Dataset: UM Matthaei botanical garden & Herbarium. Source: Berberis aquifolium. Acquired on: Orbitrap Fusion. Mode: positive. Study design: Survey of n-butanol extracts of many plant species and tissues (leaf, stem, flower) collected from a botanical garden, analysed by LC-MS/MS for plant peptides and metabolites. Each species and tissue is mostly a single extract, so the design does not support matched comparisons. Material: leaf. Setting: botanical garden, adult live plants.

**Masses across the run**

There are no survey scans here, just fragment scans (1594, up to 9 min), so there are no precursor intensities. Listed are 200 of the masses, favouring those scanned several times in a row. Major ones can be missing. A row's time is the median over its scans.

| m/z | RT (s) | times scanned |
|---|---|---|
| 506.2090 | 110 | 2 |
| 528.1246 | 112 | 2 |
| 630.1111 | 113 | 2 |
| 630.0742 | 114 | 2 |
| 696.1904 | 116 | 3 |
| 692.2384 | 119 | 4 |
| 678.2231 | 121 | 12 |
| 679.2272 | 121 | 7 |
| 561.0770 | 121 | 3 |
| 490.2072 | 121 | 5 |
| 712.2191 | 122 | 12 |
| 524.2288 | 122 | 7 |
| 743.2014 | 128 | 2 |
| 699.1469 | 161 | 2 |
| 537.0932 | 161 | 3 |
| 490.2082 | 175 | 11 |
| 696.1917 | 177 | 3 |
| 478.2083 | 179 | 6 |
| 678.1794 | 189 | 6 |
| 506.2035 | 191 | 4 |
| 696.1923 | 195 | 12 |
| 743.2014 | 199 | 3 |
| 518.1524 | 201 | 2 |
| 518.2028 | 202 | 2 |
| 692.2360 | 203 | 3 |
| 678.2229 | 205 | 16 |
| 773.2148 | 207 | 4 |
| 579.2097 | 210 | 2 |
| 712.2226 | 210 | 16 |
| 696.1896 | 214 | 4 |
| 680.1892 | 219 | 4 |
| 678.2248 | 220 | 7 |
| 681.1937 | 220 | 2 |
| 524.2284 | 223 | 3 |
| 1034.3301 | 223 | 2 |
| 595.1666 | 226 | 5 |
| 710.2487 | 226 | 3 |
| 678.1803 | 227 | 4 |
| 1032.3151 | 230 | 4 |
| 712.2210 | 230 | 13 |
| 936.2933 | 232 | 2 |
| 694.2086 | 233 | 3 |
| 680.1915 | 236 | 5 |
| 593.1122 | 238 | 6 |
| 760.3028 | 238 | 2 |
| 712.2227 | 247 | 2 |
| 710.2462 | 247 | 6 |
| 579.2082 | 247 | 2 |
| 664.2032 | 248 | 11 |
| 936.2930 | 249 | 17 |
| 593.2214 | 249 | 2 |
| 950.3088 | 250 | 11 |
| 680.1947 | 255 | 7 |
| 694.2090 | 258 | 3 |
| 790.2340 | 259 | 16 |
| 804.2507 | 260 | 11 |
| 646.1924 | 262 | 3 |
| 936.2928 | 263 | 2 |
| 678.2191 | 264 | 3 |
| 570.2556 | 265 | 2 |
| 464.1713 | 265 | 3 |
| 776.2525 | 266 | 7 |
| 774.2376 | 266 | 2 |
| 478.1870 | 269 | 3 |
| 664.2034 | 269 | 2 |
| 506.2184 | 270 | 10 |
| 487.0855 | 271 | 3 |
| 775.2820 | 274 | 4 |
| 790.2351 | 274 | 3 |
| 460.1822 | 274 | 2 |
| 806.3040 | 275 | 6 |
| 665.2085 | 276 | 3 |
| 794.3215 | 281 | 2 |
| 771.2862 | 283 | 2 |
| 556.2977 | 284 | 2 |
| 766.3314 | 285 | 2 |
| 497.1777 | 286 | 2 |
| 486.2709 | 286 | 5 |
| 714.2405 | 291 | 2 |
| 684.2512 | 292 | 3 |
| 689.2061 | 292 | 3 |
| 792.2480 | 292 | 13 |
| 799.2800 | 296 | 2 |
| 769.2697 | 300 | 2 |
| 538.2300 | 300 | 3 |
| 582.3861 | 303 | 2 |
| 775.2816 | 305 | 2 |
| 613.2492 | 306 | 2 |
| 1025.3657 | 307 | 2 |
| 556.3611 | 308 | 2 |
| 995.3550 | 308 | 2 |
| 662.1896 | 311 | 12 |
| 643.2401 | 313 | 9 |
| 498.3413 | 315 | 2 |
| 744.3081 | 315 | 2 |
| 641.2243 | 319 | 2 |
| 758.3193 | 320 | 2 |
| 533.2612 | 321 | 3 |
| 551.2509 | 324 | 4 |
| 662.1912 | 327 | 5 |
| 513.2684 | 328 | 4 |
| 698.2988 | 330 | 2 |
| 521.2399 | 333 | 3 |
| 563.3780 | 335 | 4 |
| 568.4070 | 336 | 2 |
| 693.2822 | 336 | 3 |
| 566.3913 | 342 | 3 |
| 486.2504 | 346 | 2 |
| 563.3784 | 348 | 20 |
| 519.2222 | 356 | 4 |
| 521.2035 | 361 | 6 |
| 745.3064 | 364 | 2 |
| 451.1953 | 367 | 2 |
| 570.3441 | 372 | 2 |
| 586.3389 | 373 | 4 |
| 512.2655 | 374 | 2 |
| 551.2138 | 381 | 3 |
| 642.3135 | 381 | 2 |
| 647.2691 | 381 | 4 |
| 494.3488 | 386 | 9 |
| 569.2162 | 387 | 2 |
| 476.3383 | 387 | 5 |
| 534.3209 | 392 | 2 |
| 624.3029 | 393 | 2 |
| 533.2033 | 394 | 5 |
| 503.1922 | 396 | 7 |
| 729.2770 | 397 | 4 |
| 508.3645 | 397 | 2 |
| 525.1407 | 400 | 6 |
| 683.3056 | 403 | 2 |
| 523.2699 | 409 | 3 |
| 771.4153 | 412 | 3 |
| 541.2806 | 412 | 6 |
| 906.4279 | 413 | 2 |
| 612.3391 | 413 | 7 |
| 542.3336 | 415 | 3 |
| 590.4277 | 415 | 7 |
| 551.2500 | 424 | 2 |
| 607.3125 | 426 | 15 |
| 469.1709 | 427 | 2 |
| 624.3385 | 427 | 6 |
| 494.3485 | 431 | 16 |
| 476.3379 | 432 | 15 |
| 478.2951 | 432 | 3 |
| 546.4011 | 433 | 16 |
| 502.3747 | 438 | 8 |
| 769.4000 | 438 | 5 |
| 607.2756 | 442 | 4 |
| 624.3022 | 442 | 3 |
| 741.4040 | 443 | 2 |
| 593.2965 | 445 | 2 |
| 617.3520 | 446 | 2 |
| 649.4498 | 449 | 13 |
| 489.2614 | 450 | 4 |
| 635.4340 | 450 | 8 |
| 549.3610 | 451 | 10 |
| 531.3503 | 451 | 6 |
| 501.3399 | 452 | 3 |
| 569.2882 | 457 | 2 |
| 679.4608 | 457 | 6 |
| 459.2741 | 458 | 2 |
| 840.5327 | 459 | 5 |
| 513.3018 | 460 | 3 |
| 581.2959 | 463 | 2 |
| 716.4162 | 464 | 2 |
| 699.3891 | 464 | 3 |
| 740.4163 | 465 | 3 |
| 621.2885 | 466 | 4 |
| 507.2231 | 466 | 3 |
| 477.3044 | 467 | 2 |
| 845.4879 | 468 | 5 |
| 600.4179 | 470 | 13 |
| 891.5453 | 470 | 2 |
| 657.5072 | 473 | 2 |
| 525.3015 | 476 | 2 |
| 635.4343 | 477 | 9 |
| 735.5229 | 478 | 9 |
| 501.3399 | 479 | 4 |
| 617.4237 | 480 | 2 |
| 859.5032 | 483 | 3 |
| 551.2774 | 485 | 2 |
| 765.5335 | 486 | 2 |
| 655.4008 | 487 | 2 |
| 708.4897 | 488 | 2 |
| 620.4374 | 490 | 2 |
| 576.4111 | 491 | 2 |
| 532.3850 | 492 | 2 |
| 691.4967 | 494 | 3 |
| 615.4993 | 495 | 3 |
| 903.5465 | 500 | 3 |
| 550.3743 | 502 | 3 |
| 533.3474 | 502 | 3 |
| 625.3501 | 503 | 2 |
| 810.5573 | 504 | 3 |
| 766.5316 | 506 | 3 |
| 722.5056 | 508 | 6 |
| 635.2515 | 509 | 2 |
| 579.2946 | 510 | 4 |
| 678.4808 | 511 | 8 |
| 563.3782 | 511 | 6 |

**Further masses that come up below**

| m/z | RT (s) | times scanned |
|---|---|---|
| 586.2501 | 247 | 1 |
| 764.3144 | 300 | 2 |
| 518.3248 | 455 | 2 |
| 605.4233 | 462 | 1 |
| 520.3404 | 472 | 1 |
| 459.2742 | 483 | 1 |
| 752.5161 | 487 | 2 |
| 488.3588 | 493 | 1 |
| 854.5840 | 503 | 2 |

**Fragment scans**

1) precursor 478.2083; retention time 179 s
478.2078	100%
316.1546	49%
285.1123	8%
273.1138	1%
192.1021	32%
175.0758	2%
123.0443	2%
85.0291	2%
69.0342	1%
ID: Neutral losses: C6H10O5 to 316.1546. Tentatively COc1cc2c(cc1OC1OC(CO)C(O)C(O)C1O)C(Cc1ccc(O)c(O)c1)N(C)CC2 or a related isomer (C24H31NO9, [M+H]+). Likely class: Isoquinolines and derivatives.
Structure candidates for C24H31NO9 [M+H]+, most likely first:
- COc1cc2c(cc1OC1OC(CO)C(O)C(O)C1O)C(Cc1ccc(O)c(O)c1)N(C)CC2: 0.07
- COc1cc2c(cc1O)C(Cc1ccc(OC3OC(CO)C(O)C(O)C3O)c(O)c1)N(C)CC2 (in silico): 0.05
- COc1cc2c(cc1O)CCN(C)C2Cc1ccc(OC2OC(CO)C(O)C(O)C2O)c(O)c1 (in silico): 0.04
- COc1cc2c(cc1O)C(Cc1ccc(O)c(OC3OC(CO)C(O)C(O)C3O)c1)N(C)CC2 (in silico): 0.03
- other: 0.81

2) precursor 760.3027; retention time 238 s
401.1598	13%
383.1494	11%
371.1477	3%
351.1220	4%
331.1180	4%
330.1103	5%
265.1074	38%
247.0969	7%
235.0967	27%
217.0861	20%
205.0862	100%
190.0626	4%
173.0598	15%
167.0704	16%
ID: Assigned product ions: 265.1074 C14H17O5+, 235.0967 C13H15O4+, 217.0861 C13H13O3+, 205.0862 C12H13O3+. [M+NH4]+, C34H46O18, COc1cc(C2OCC3C(c4cc(OC)c(OC5OC(CO)C(O)C(O)C5O)c(OC)c4)OCC23)cc(OC)c1OC1OC(CO)C(O)C(O)C1O, Eleutheroside E [level 2] Regioisomers cannot be ruled out by MS2. (Lignan glycosides)

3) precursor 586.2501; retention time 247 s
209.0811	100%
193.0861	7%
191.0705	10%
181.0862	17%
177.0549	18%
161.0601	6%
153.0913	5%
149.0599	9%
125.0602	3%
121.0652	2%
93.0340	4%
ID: Assigned ions: 209.0811 C11H13O4+, 193.0861 C11H13O3+, 191.0705 C11H11O3+, 181.0862 C10H13O3+, 177.0549 C10H9O3+, 149.0599 C9H9O2+. Tentatively Citrusin B, COc1cc(C(O)C(CO)Oc2c(OC)cc(C=CCO)cc2OC)ccc1OC1OC(CO)C(O)C(O)C1O or a related isomer (C27H36O13, [M+NH4]+).
Structure candidates for C27H36O13 [M+NH4]+, most likely first:
- Citrusin B, COc1cc(C(O)C(CO)Oc2c(OC)cc(C=CCO)cc2OC)ccc1OC1OC(CO)C(O)C(O)C1O: 0.30
- Guaiacylglycerol beta-sinapyl ether 7-O-glucoside, COc1cc(C(OC2OC(CO)C(O)C(O)C2O)C(CO)Oc2c(OC)cc(C=CCO)cc2OC)ccc1O: 0.11
- COc1cc(C(O)C(CO)Oc2c(OC)cc(C=CCOC3OC(CO)C(O)C(O)C3O)cc2OC)ccc1O: 0.03
- other: 0.56

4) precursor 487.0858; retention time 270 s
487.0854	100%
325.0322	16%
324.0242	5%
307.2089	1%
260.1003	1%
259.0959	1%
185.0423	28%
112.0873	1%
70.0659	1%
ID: Neutral losses: C6H10O5 to 325.0322. Peaks explained: 325.0322 C15H10NaO7+, 185.0423 C6H10NaO5+. Tentatively Hyperoside, O=c1c(OC2OC(CO)C(O)C(O)C2O)c(-c2ccc(O)c(O)c2)oc2cc(O)cc(O)c12 or a related isomer (C21H20O12, [M+Na]+). Likely class: Flavonoids.

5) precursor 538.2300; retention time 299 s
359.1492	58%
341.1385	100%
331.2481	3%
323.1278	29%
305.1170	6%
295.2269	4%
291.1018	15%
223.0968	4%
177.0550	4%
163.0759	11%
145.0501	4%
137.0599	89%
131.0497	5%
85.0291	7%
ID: Assigned ions: 359.1492 C20H23O6+, 341.1385 C20H21O5+, 291.1018 C19H15O3+, 137.0599 C8H9O2+. Tentatively Matairesinoside, COc1cc(CC2COC(=O)C2Cc2ccc(OC3OC(CO)C(O)C(O)C3O)c(OC)c2)ccc1O or a related isomer (C26H32O11, [M+NH4]+). Likely class: Lignan glycosides.

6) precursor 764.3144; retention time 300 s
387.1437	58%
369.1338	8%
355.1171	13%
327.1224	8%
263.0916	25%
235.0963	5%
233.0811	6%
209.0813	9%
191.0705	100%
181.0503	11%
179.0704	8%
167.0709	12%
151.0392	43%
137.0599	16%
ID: Assigned ions: 387.1437 C21H23O7+, 263.0916 C14H15O5+, 191.0705 C11H11O3+, 151.0392 C8H7O3+. Tentatively COc1cc(C2OC(c3cc(OC)c(OC(CO)C(O)c4ccc(OC5OC(CO)C(O)C(O)C5O)c(OC)c4)c(OC)c3)C3COCC23)ccc1O or a related isomer (C37H46O16, [M+NH4]+). Likely class: Lignan glycosides.

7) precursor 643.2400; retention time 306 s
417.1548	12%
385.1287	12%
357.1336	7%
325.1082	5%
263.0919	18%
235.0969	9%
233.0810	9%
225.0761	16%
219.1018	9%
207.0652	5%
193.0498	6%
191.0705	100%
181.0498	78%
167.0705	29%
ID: Fragments: 191.0705 C11H11O3+, 181.0498 C9H9O4+. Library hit: HDPP-syringaresinol; C33H38O13; [M+H]+; c1c(C2OCC3C(c4cc(OC)c(O)c(OC)c4)OCC23)cc(OC)c(OC(CO)C(=O)c2cc(OC)c(O)c(OC)c2)c1OC. A positional isomer or stereoisomer could give the same spectrum.

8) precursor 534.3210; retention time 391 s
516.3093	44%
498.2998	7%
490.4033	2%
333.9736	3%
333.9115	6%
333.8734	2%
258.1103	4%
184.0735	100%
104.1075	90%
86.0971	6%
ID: Neutral losses: H2O to 516.3093. Probably PC 18:2, C26H48NO8P, as [M+H]+.

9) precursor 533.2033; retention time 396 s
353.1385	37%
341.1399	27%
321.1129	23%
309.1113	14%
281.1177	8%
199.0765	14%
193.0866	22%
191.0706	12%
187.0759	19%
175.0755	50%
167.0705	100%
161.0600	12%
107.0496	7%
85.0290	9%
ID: Assigned ions: 175.0755 C11H11O2+, 167.0705 C9H11O3+. Tentatively COc1cc(C2Oc3c(OC)cc(C=CCO)cc3C2COC2OC(CO)C(O)C(O)C2O)cc(OC)c1O or a related isomer (C27H34O12, [M+H-H2O]+). Likely class: 2-arylbenzofuran flavonoids.

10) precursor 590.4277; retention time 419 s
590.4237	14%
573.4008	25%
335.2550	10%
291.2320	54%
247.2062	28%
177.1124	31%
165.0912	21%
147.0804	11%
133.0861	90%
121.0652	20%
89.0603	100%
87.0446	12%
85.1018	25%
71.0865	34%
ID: Neutral losses: NH3 to 573.4008. Peaks explained: 573.4008 C31H57O9+, 291.2320 C19H31O2+, 247.2062 C17H27O+, 71.0865 C5H11+. Tentatively CCCCCCCCCc1ccc(OCCOCCOCCOCCOCCOCCOCCOCCO)cc1 or a related isomer (C31H56O9, [M+NH4]+). Likely class: Phenol ethers.
Structure candidates for C31H56O9 [M+NH4]+, most likely first:
- CCCCCCCCCc1ccc(OCCOCCOCCOCCOCCOCCOCCOCCO)cc1: 0.42
- CCCCCCC(C)(C)c1ccc(OCCOCCOCCOCCOCCOCCOCCOCCO)cc1: 0.07
- CCC(C)CCC(CC)c1ccc(OCCOCCOCCOCCOCCOCCOCCOCCO)cc1: 0.03
- other: 0.48

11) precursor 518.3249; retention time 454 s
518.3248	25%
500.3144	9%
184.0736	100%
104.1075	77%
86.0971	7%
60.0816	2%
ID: Fragment formulas: 184.0736 C5H15NO4P+, 104.1075 C5H14NO+. LPC 18:3, C26H48NO7P, [M+H]+; lysophosphatidylcholine by its class-specific fragments. The chain is known only by its carbons and double bonds.

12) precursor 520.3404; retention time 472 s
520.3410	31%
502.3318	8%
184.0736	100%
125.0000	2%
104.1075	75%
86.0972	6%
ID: Fragments: 502.3318 C26H49NO6P+, 184.0736 C5H15NO4P+, 104.1075 C5H14NO+, 86.0972 C5H12N+. Lipid: LPC 18:2 (C26H50NO7P, [M+H]+).

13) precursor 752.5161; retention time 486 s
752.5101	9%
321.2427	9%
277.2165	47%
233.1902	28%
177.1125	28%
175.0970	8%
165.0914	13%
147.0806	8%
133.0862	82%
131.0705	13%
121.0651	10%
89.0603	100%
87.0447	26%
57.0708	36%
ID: Likely CC(C)(C)CC(C)(C)c1ccc(OCCOCCOCCOCCOCCOCCOCCOCCOCCOCCOCCOCCO)cc1 (C38H70O13, [M+NH4]+). Likely class: Benzene and substituted derivatives.
Structure candidates for C38H70O13 [M+NH4]+, most likely first:
- CC(C)(C)CC(C)(C)c1ccc(OCCOCCOCCOCCOCCOCCOCCOCCOCCOCCOCCOCCO)cc1: 0.74
- CCCCCCCCc1ccc(OCCOCCOCCOCCOCCOCCOCCOCCOCCOCCOCCOCCO)cc1: 0.04
- other: 0.22

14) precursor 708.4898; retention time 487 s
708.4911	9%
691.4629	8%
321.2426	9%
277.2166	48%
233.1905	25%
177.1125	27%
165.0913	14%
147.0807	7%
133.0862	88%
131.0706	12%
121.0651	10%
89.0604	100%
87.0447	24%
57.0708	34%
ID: Fragment formulas: 277.2166 C18H29O2+, 133.0862 C6H13O3+, 89.0604 C4H9O2+, 57.0708 C4H9+. Tentatively Octoxynol-11, CC(C)(C)CC(C)(C)c1ccc(OCCOCCOCCOCCOCCOCCOCCOCCOCCOCCOCCO)cc1 (C36H66O12, [M+NH4]+). Likely class: Benzene and substituted derivatives.
Structure candidates for C36H66O12 [M+NH4]+, most likely first:
- Octoxynol-11, CC(C)(C)CC(C)(C)c1ccc(OCCOCCOCCOCCOCCOCCOCCOCCOCCOCCOCCO)cc1: 0.65
- CCCCCCCCc1ccc(OCCOCCOCCOCCOCCOCCOCCOCCOCCOCCOCCO)cc1: 0.03
- other: 0.32

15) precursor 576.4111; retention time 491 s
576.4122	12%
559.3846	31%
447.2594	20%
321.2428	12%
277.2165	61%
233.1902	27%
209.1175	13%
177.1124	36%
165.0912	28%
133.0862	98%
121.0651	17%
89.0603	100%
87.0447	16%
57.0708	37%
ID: Neutral losses: NH3 to 559.3846. Assigned ions: 277.2165 C18H29O2+, 133.0862 C6H13O3+, 89.0603 C4H9O2+, 57.0708 C4H9+. Tentatively Anapoe-X-114, CC(C)(C)CC(C)(C)c1ccc(OCCOCCOCCOCCOCCOCCOCCOCCO)cc1 (C30H54O9, [M+NH4]+).
Structure candidates for C30H54O9 [M+NH4]+, most likely first:
- Anapoe-X-114, CC(C)(C)CC(C)(C)c1ccc(OCCOCCOCCOCCOCCOCCOCCOCCO)cc1: 0.54
- CCCCCCCCc1ccc(OCCOCCOCCOCCOCCOCCOCCOCCO)cc1: 0.11
- other: 0.35

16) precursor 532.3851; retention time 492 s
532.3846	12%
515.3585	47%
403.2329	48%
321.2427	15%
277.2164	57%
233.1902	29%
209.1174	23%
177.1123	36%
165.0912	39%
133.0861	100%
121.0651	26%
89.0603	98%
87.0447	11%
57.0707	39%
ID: Neutral losses: NH3 to 515.3585. Fragments: 403.2329 C20H35O8+, 277.2164 C18H29O2+. Likely CC(C)(C)CC(C)(C)c1ccc(OCCOCCOCCOCCOCCOCCOCCO)cc1 (C28H50O8, [M+NH4]+). Likely class: Benzene and substituted derivatives.
Structure candidates for C28H50O8 [M+NH4]+, most likely first:
- CC(C)(C)CC(C)(C)c1ccc(OCCOCCOCCOCCOCCOCCOCCO)cc1: 0.79
- other: 0.21

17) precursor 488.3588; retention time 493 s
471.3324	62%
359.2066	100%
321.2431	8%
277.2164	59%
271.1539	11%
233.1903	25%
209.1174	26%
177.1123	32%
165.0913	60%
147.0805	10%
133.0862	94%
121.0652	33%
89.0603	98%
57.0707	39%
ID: Neutral losses: NH3 to 471.3324. Assigned ions: 471.3324 C26H47O7+, 359.2066 C18H31O7+. Likely CC(C)(C)CC(C)(C)c1ccc(OCCOCCOCCOCCOCCOCCO)cc1 (C26H46O7, [M+NH4]+). Likely class: Benzene and substituted derivatives.
Structure candidates for C26H46O7 [M+NH4]+, most likely first:
- CC(C)(C)CC(C)(C)c1ccc(OCCOCCOCCOCCOCCOCCO)cc1: 0.78
- other: 0.22

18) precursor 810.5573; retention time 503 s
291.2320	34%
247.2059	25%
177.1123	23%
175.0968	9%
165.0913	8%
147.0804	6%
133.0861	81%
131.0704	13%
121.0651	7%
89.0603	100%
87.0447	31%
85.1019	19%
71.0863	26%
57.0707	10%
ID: Assigned product ions: 291.2320 C19H31O2+, 133.0861 C6H13O3+, 89.0603 C4H9O2+, 87.0447 C4H7O2+. Tentatively CCCCCCCCCc1ccc(OCCOCCOCCOCCOCCOCCOCCOCCOCCOCCOCCOCCOCCO)cc1 or a related isomer (C41H76O14, [M+NH4]+).
Structure candidates for C41H76O14 [M+NH4]+, most likely first:
- CCCCCCCCCc1ccc(OCCOCCOCCOCCOCCOCCOCCOCCOCCOCCOCCOCCOCCO)cc1: 0.23
- CCCCCCC(C)(C)c1ccc(OCCOCCOCCOCCOCCOCCOCCOCCOCCOCCOCCOCCOCCO)cc1: 0.05
- CCC(C)CCC(CC)c1ccc(OCCOCCOCCOCCOCCOCCOCCOCCOCCOCCOCCOCCOCCO)cc1: 0.05
- CCCCCC(C)(CC)c1ccc(OCCOCCOCCOCCOCCOCCOCCOCCOCCOCCOCCOCCOCCO)cc1: 0.03
- other: 0.64

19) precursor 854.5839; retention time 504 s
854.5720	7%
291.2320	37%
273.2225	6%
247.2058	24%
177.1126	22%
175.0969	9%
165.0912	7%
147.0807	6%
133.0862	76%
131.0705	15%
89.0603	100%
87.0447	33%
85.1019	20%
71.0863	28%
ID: Fragments: 291.2320 C19H31O2+, 133.0862 C6H13O3+, 89.0603 C4H9O2+. Tentatively CCCCCCCCCc1ccc(OCCOCCOCCOCCOCCOCCOCCOCCOCCOCCOCCOCCOCCOCCO)cc1 or a related isomer (C43H80O15, [M+NH4]+). Likely class: Phenol ethers.
Structure candidates for C43H80O15 [M+NH4]+, most likely first:
- CCCCCCCCCc1ccc(OCCOCCOCCOCCOCCOCCOCCOCCOCCOCCOCCOCCOCCOCCO)cc1: 0.33
- CCC(C)CCC(CC)c1ccc(OCCOCCOCCOCCOCCOCCOCCOCCOCCOCCOCCOCCOCCOCCO)cc1: 0.06
- CCCCCCC(C)(C)c1ccc(OCCOCCOCCOCCOCCOCCOCCOCCOCCOCCOCCOCCOCCOCCO)cc1: 0.04
- other: 0.57

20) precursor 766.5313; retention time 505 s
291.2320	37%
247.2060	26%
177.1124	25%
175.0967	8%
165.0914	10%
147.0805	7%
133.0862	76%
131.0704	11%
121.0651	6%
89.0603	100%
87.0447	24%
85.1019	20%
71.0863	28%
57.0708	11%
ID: Fragment formulas: 291.2320 C19H31O2+, 133.0862 C6H13O3+, 89.0603 C4H9O2+, 71.0863 C5H11+. Tentatively CCCCCCCCCc1ccc(OCCOCCOCCOCCOCCOCCOCCOCCOCCOCCOCCOCCO)cc1 or a related isomer (C39H72O13, [M+NH4]+).
Structure candidates for C39H72O13 [M+NH4]+, most likely first:
- CCCCCCCCCc1ccc(OCCOCCOCCOCCOCCOCCOCCOCCOCCOCCOCCOCCO)cc1: 0.33
- CCCCCCC(C)(C)c1ccc(OCCOCCOCCOCCOCCOCCOCCOCCOCCOCCOCCOCCO)cc1: 0.04
- other: 0.63

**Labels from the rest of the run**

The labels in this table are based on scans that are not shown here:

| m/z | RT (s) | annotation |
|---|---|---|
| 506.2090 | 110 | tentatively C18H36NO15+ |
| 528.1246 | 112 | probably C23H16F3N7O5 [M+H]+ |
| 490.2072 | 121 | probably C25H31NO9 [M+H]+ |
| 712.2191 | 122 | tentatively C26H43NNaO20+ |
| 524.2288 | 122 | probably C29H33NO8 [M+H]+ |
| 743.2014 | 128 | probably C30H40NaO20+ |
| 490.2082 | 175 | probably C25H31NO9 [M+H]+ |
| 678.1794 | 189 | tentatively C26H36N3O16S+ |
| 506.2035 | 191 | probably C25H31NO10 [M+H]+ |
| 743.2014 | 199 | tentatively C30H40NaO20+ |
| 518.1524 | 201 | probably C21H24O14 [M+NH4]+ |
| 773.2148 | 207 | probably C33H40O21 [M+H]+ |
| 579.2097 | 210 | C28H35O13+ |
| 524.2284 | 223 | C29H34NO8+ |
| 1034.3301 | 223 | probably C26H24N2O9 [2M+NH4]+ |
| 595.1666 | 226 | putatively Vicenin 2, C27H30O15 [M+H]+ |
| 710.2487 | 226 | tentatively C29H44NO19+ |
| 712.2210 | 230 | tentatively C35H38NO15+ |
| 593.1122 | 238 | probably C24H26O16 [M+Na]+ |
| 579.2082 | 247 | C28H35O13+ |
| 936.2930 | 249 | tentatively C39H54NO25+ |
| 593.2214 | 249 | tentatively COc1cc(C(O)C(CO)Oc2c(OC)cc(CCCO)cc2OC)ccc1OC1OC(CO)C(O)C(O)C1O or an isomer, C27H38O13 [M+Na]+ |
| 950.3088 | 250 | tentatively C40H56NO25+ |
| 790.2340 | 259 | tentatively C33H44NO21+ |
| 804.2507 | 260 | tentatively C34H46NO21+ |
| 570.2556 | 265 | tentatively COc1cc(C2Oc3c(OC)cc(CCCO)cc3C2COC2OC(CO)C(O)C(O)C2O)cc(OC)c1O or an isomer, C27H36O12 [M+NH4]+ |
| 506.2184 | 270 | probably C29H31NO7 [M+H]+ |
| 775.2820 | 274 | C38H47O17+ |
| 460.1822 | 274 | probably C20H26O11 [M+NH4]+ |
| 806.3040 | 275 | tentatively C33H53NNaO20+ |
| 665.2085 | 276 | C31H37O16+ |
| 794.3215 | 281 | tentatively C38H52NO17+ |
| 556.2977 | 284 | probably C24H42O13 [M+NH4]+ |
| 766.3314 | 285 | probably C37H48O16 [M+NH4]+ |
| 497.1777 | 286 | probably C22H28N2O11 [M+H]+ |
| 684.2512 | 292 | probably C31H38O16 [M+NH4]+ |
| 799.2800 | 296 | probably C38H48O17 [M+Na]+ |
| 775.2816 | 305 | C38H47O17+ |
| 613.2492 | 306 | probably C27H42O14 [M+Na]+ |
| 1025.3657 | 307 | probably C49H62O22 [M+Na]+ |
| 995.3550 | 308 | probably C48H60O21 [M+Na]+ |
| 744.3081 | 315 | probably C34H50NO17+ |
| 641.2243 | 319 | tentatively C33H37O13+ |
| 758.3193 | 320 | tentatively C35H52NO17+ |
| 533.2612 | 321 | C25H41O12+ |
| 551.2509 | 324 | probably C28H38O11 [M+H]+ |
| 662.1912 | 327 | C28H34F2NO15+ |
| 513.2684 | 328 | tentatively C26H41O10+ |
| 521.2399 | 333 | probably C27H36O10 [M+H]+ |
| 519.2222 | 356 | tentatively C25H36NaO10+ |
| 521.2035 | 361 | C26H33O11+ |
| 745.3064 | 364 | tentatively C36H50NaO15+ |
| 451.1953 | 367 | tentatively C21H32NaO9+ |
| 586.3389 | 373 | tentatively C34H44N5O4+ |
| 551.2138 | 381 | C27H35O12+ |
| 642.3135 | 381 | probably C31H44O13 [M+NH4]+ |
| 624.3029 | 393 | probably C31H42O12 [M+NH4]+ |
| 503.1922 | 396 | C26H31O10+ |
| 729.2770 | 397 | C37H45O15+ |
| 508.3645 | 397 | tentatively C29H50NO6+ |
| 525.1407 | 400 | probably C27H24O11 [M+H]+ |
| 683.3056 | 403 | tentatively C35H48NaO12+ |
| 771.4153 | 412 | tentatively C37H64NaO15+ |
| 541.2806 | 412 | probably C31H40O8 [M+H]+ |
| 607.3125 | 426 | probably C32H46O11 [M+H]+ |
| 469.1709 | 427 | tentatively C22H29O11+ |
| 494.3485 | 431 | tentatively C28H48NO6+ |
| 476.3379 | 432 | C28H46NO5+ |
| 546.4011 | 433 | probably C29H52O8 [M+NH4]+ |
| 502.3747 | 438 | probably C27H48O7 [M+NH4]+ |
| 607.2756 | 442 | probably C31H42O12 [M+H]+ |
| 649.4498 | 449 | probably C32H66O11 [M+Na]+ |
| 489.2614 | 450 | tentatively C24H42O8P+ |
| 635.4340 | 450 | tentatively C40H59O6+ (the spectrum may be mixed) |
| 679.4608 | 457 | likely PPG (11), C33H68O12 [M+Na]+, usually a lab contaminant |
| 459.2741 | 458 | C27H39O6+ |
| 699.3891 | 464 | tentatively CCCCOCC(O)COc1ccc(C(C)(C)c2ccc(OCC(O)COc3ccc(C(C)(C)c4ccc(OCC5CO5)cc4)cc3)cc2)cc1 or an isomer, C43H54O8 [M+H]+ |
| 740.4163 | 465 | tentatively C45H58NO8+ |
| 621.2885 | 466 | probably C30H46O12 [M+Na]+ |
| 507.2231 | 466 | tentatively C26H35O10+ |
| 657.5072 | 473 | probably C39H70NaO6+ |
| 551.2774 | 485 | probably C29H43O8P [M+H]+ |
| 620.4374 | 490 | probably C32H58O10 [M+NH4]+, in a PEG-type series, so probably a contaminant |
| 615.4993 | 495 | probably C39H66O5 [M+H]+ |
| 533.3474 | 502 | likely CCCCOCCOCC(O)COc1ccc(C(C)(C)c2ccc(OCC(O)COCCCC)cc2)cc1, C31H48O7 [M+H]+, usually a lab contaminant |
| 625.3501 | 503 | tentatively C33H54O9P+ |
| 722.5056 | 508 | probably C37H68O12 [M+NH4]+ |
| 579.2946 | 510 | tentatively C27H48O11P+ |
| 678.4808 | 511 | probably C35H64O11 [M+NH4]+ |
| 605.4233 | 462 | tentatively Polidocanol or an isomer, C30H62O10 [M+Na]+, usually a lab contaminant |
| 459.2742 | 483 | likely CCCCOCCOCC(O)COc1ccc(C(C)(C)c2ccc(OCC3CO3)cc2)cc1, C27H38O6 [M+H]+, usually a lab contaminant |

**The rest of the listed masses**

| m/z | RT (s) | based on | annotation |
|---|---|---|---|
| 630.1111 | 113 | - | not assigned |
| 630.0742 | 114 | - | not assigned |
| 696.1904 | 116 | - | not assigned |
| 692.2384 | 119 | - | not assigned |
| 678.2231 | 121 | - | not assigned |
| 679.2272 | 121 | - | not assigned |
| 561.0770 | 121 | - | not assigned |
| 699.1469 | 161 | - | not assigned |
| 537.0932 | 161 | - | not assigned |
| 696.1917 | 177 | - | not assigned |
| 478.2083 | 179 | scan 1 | tentatively COc1cc2c(cc1OC1OC(CO)C(O)C(O)C1O)C(Cc1ccc(O)c(O)c1)N(C)CC2 or an isomer, C24H31NO9 [M+H]+ |
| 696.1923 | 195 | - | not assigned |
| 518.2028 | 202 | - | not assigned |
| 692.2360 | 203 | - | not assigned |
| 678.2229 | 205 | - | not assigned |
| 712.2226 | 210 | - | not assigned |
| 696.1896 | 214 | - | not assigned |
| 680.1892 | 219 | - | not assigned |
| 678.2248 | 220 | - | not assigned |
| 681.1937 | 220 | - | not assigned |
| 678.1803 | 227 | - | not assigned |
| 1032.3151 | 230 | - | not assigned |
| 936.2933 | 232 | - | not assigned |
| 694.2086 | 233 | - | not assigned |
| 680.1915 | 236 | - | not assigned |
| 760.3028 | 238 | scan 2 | putatively Eleutheroside E or an isomer, C34H46O18 [M+NH4]+ |
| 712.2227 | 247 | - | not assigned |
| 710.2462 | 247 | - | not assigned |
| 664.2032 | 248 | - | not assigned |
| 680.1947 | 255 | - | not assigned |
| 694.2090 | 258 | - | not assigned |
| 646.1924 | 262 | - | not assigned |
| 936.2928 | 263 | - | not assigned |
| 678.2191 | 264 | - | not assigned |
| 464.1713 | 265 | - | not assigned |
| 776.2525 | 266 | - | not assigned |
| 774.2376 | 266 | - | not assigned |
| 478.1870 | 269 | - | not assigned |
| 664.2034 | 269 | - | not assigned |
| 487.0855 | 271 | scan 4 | tentatively Hyperoside or an isomer, C21H20O12 [M+Na]+ |
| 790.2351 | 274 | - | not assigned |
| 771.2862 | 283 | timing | probably [M+Na]+ of the molecule that gives 766.3314 (C37H48O16) |
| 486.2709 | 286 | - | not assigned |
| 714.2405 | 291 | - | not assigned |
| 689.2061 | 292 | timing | probably [M+Na]+ of the molecule that gives 684.2512 (C31H38O16) |
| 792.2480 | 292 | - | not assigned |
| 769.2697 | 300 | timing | probably [M+Na]+ of the molecule that gives 764.3144 (C37H46O16) |
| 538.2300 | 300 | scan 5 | tentatively Matairesinoside or an isomer, C26H32O11 [M+NH4]+ |
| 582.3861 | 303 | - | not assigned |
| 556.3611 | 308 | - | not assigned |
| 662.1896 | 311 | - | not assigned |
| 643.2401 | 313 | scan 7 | putatively HDPP-syringaresinol, C33H38O13 [M+H]+ |
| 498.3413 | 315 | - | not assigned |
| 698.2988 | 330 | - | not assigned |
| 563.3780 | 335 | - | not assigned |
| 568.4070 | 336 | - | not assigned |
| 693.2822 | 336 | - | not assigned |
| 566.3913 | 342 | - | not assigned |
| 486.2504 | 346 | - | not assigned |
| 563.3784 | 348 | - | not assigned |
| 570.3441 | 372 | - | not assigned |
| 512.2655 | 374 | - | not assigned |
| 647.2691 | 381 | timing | probably [M+Na]+ of the molecule that gives 642.3135 (C31H44O13) |
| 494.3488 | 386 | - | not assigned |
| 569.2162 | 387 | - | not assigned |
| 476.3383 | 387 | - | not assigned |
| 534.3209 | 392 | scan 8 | likely PC 18:2, C26H48NO8P [M+H]+ |
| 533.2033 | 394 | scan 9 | tentatively COc1cc(C2Oc3c(OC)cc(C=CCO)cc3C2COC2OC(CO)C(O)C(O)C2O)cc(OC)c1O or an isomer, C27H34O12 [M+H-H2O]+ |
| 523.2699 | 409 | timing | probably [M+H-H2O]+ of the molecule that gives 541.2806 (C31H40O8) |
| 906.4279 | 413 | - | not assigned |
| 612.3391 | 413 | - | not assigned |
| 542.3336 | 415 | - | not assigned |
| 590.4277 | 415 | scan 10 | tentatively CCCCCCCCCc1ccc(OCCOCCOCCOCCOCCOCCOCCOCCO)cc1 or an isomer, C31H56O9 [M+NH4]+, usually a lab contaminant |
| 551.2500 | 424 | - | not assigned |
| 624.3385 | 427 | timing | probably [M+NH4]+ of the molecule that gives 607.3125 (C32H46O11) |
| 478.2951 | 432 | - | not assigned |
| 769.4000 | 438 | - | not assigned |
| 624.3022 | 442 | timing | probably [M+NH4]+ of the molecule that gives 607.2756 (C31H42O12) |
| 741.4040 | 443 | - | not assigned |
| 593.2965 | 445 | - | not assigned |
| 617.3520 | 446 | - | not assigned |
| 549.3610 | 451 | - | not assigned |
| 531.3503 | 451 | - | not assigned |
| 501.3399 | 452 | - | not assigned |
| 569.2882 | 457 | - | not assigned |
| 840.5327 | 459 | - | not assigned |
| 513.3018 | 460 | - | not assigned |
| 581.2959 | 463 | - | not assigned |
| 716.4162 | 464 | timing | probably [M+NH4]+ of the molecule that gives 699.3891 (C43H54O8) |
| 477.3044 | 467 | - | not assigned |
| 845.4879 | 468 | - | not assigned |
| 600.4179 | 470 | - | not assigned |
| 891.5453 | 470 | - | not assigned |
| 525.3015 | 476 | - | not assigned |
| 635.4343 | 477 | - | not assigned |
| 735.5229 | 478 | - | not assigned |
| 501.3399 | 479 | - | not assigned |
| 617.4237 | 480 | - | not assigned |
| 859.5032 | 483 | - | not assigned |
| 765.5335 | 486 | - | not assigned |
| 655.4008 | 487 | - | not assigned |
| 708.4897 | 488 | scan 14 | tentatively Octoxynol-11, C36H66O12 [M+NH4]+, usually a lab contaminant |
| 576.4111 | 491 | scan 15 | tentatively Anapoe-X-114, C30H54O9 [M+NH4]+, usually a lab contaminant |
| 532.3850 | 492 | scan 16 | likely CC(C)(C)CC(C)(C)c1ccc(OCCOCCOCCOCCOCCOCCOCCO)cc1, C28H50O8 [M+NH4]+, usually a lab contaminant |
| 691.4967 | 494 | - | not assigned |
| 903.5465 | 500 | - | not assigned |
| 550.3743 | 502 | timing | probably [M+NH4]+ of the molecule that gives 533.3474 (C31H48O7), usually a lab contaminant |
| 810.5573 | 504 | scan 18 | tentatively CCCCCCCCCc1ccc(OCCOCCOCCOCCOCCOCCOCCOCCOCCOCCOCCOCCOCCO)cc1 or an isomer, C41H76O14 [M+NH4]+, usually a lab contaminant |
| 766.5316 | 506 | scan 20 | tentatively CCCCCCCCCc1ccc(OCCOCCOCCOCCOCCOCCOCCOCCOCCOCCOCCOCCO)cc1 or an isomer, C39H72O13 [M+NH4]+, usually a lab contaminant |
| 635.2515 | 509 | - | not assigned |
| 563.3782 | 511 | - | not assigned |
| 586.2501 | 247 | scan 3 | tentatively Citrusin B or an isomer, C27H36O13 [M+NH4]+ |
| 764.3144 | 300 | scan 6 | tentatively COc1cc(C2OC(c3cc(OC)c(OC(CO)C(O)c4ccc(OC5OC(CO)C(O)C(O)C5O)c(OC)c4)c(OC)c3)C3COCC23)ccc1O or an isomer, C37H46O16 [M+NH4]+ |
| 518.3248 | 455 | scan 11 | LPC 18:3, C26H48NO7P [M+H]+ |
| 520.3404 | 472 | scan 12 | LPC 18:2, C26H50NO7P [M+H]+ |
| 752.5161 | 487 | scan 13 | likely CC(C)(C)CC(C)(C)c1ccc(OCCOCCOCCOCCOCCOCCOCCOCCOCCOCCOCCOCCO)cc1, C38H70O13 [M+NH4]+, usually a lab contaminant |
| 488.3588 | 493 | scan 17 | likely CC(C)(C)CC(C)(C)c1ccc(OCCOCCOCCOCCOCCOCCO)cc1, C26H46O7 [M+NH4]+, usually a lab contaminant |
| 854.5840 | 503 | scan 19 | tentatively CCCCCCCCCc1ccc(OCCOCCOCCOCCOCCOCCOCCOCCOCCOCCOCCOCCOCCOCCO)cc1 or an isomer, C43H80O15 [M+NH4]+, usually a lab contaminant |

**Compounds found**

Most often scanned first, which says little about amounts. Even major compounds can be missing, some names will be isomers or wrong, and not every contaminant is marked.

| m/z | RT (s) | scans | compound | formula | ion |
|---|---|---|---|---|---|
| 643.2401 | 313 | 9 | putatively HDPP-syringaresinol | C33H38O13 | [M+H]+ |
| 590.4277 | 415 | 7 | tentatively CCCCCCCCCc1ccc(OCCOCCOCCOCCOCCOCCOCCOCCO)cc1 or an isomer, usually a lab contaminant | C31H56O9 | [M+NH4]+ |
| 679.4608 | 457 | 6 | likely PPG (11), usually a lab contaminant | C33H68O12 | [M+Na]+ |
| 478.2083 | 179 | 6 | tentatively COc1cc2c(cc1OC1OC(CO)C(O)C(O)C1O)C(Cc1ccc(O)c(O)c1)N(C)CC2 or an isomer | C24H31NO9 | [M+H]+ |
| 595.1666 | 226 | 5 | putatively Vicenin 2 | C27H30O15 | [M+H]+ |
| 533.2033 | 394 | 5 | tentatively COc1cc(C2Oc3c(OC)cc(C=CCO)cc3C2COC2OC(CO)C(O)C(O)C2O)cc(OC)c1O or an isomer | C27H34O12 | [M+H-H2O]+ |
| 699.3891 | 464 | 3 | tentatively CCCCOCC(O)COc1ccc(C(C)(C)c2ccc(OCC(O)COc3ccc(C(C)(C)c4ccc(OCC5CO5)cc4)cc3)cc2)cc1 or an isomer | C43H54O8 | [M+H]+ |
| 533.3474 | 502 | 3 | likely CCCCOCCOCC(O)COc1ccc(C(C)(C)c2ccc(OCC(O)COCCCC)cc2)cc1, usually a lab contaminant | C31H48O7 | [M+H]+ |
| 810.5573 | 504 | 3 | tentatively CCCCCCCCCc1ccc(OCCOCCOCCOCCOCCOCCOCCOCCOCCOCCOCCOCCOCCO)cc1 or an isomer, usually a lab contaminant | C41H76O14 | [M+NH4]+ |
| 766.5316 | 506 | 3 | tentatively CCCCCCCCCc1ccc(OCCOCCOCCOCCOCCOCCOCCOCCOCCOCCOCCOCCO)cc1 or an isomer, usually a lab contaminant | C39H72O13 | [M+NH4]+ |
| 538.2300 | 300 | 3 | tentatively Matairesinoside or an isomer | C26H32O11 | [M+NH4]+ |
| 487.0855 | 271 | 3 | tentatively Hyperoside or an isomer | C21H20O12 | [M+Na]+ |
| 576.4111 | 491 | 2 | tentatively Anapoe-X-114, usually a lab contaminant | C30H54O9 | [M+NH4]+ |
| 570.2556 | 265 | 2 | tentatively COc1cc(C2Oc3c(OC)cc(CCCO)cc3C2COC2OC(CO)C(O)C(O)C2O)cc(OC)c1O or an isomer | C27H36O12 | [M+NH4]+ |
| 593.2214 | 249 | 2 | tentatively COc1cc(C(O)C(CO)Oc2c(OC)cc(CCCO)cc2OC)ccc1OC1OC(CO)C(O)C(O)C1O or an isomer | C27H38O13 | [M+Na]+ |
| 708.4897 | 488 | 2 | tentatively Octoxynol-11, usually a lab contaminant | C36H66O12 | [M+NH4]+ |
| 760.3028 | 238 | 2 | putatively Eleutheroside E or an isomer | C34H46O18 | [M+NH4]+ |
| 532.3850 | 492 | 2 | likely CC(C)(C)CC(C)(C)c1ccc(OCCOCCOCCOCCOCCOCCOCCO)cc1, usually a lab contaminant | C28H50O8 | [M+NH4]+ |
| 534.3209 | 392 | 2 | likely PC 18:2 | C26H48NO8P | [M+H]+ |
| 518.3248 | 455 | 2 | LPC 18:3 | C26H48NO7P | [M+H]+ |
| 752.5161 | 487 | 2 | likely CC(C)(C)CC(C)(C)c1ccc(OCCOCCOCCOCCOCCOCCOCCOCCOCCOCCOCCOCCO)cc1, usually a lab contaminant | C38H70O13 | [M+NH4]+ |
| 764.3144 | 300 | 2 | tentatively COc1cc(C2OC(c3cc(OC)c(OC(CO)C(O)c4ccc(OC5OC(CO)C(O)C(O)C5O)c(OC)c4)c(OC)c3)C3COCC23)ccc1O or an isomer | C37H46O16 | [M+NH4]+ |
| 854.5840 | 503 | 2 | tentatively CCCCCCCCCc1ccc(OCCOCCOCCOCCOCCOCCOCCOCCOCCOCCOCCOCCOCCOCCO)cc1 or an isomer, usually a lab contaminant | C43H80O15 | [M+NH4]+ |
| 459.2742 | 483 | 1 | likely CCCCOCCOCC(O)COc1ccc(C(C)(C)c2ccc(OCC3CO3)cc2)cc1, usually a lab contaminant | C27H38O6 | [M+H]+ |
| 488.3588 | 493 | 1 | likely CC(C)(C)CC(C)(C)c1ccc(OCCOCCOCCOCCOCCOCCO)cc1, usually a lab contaminant | C26H46O7 | [M+NH4]+ |
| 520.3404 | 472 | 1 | LPC 18:2 | C26H50NO7P | [M+H]+ |
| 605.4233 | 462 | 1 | tentatively Polidocanol or an isomer, usually a lab contaminant | C30H62O10 | [M+Na]+ |
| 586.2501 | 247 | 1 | tentatively Citrusin B or an isomer | C27H36O13 | [M+NH4]+ |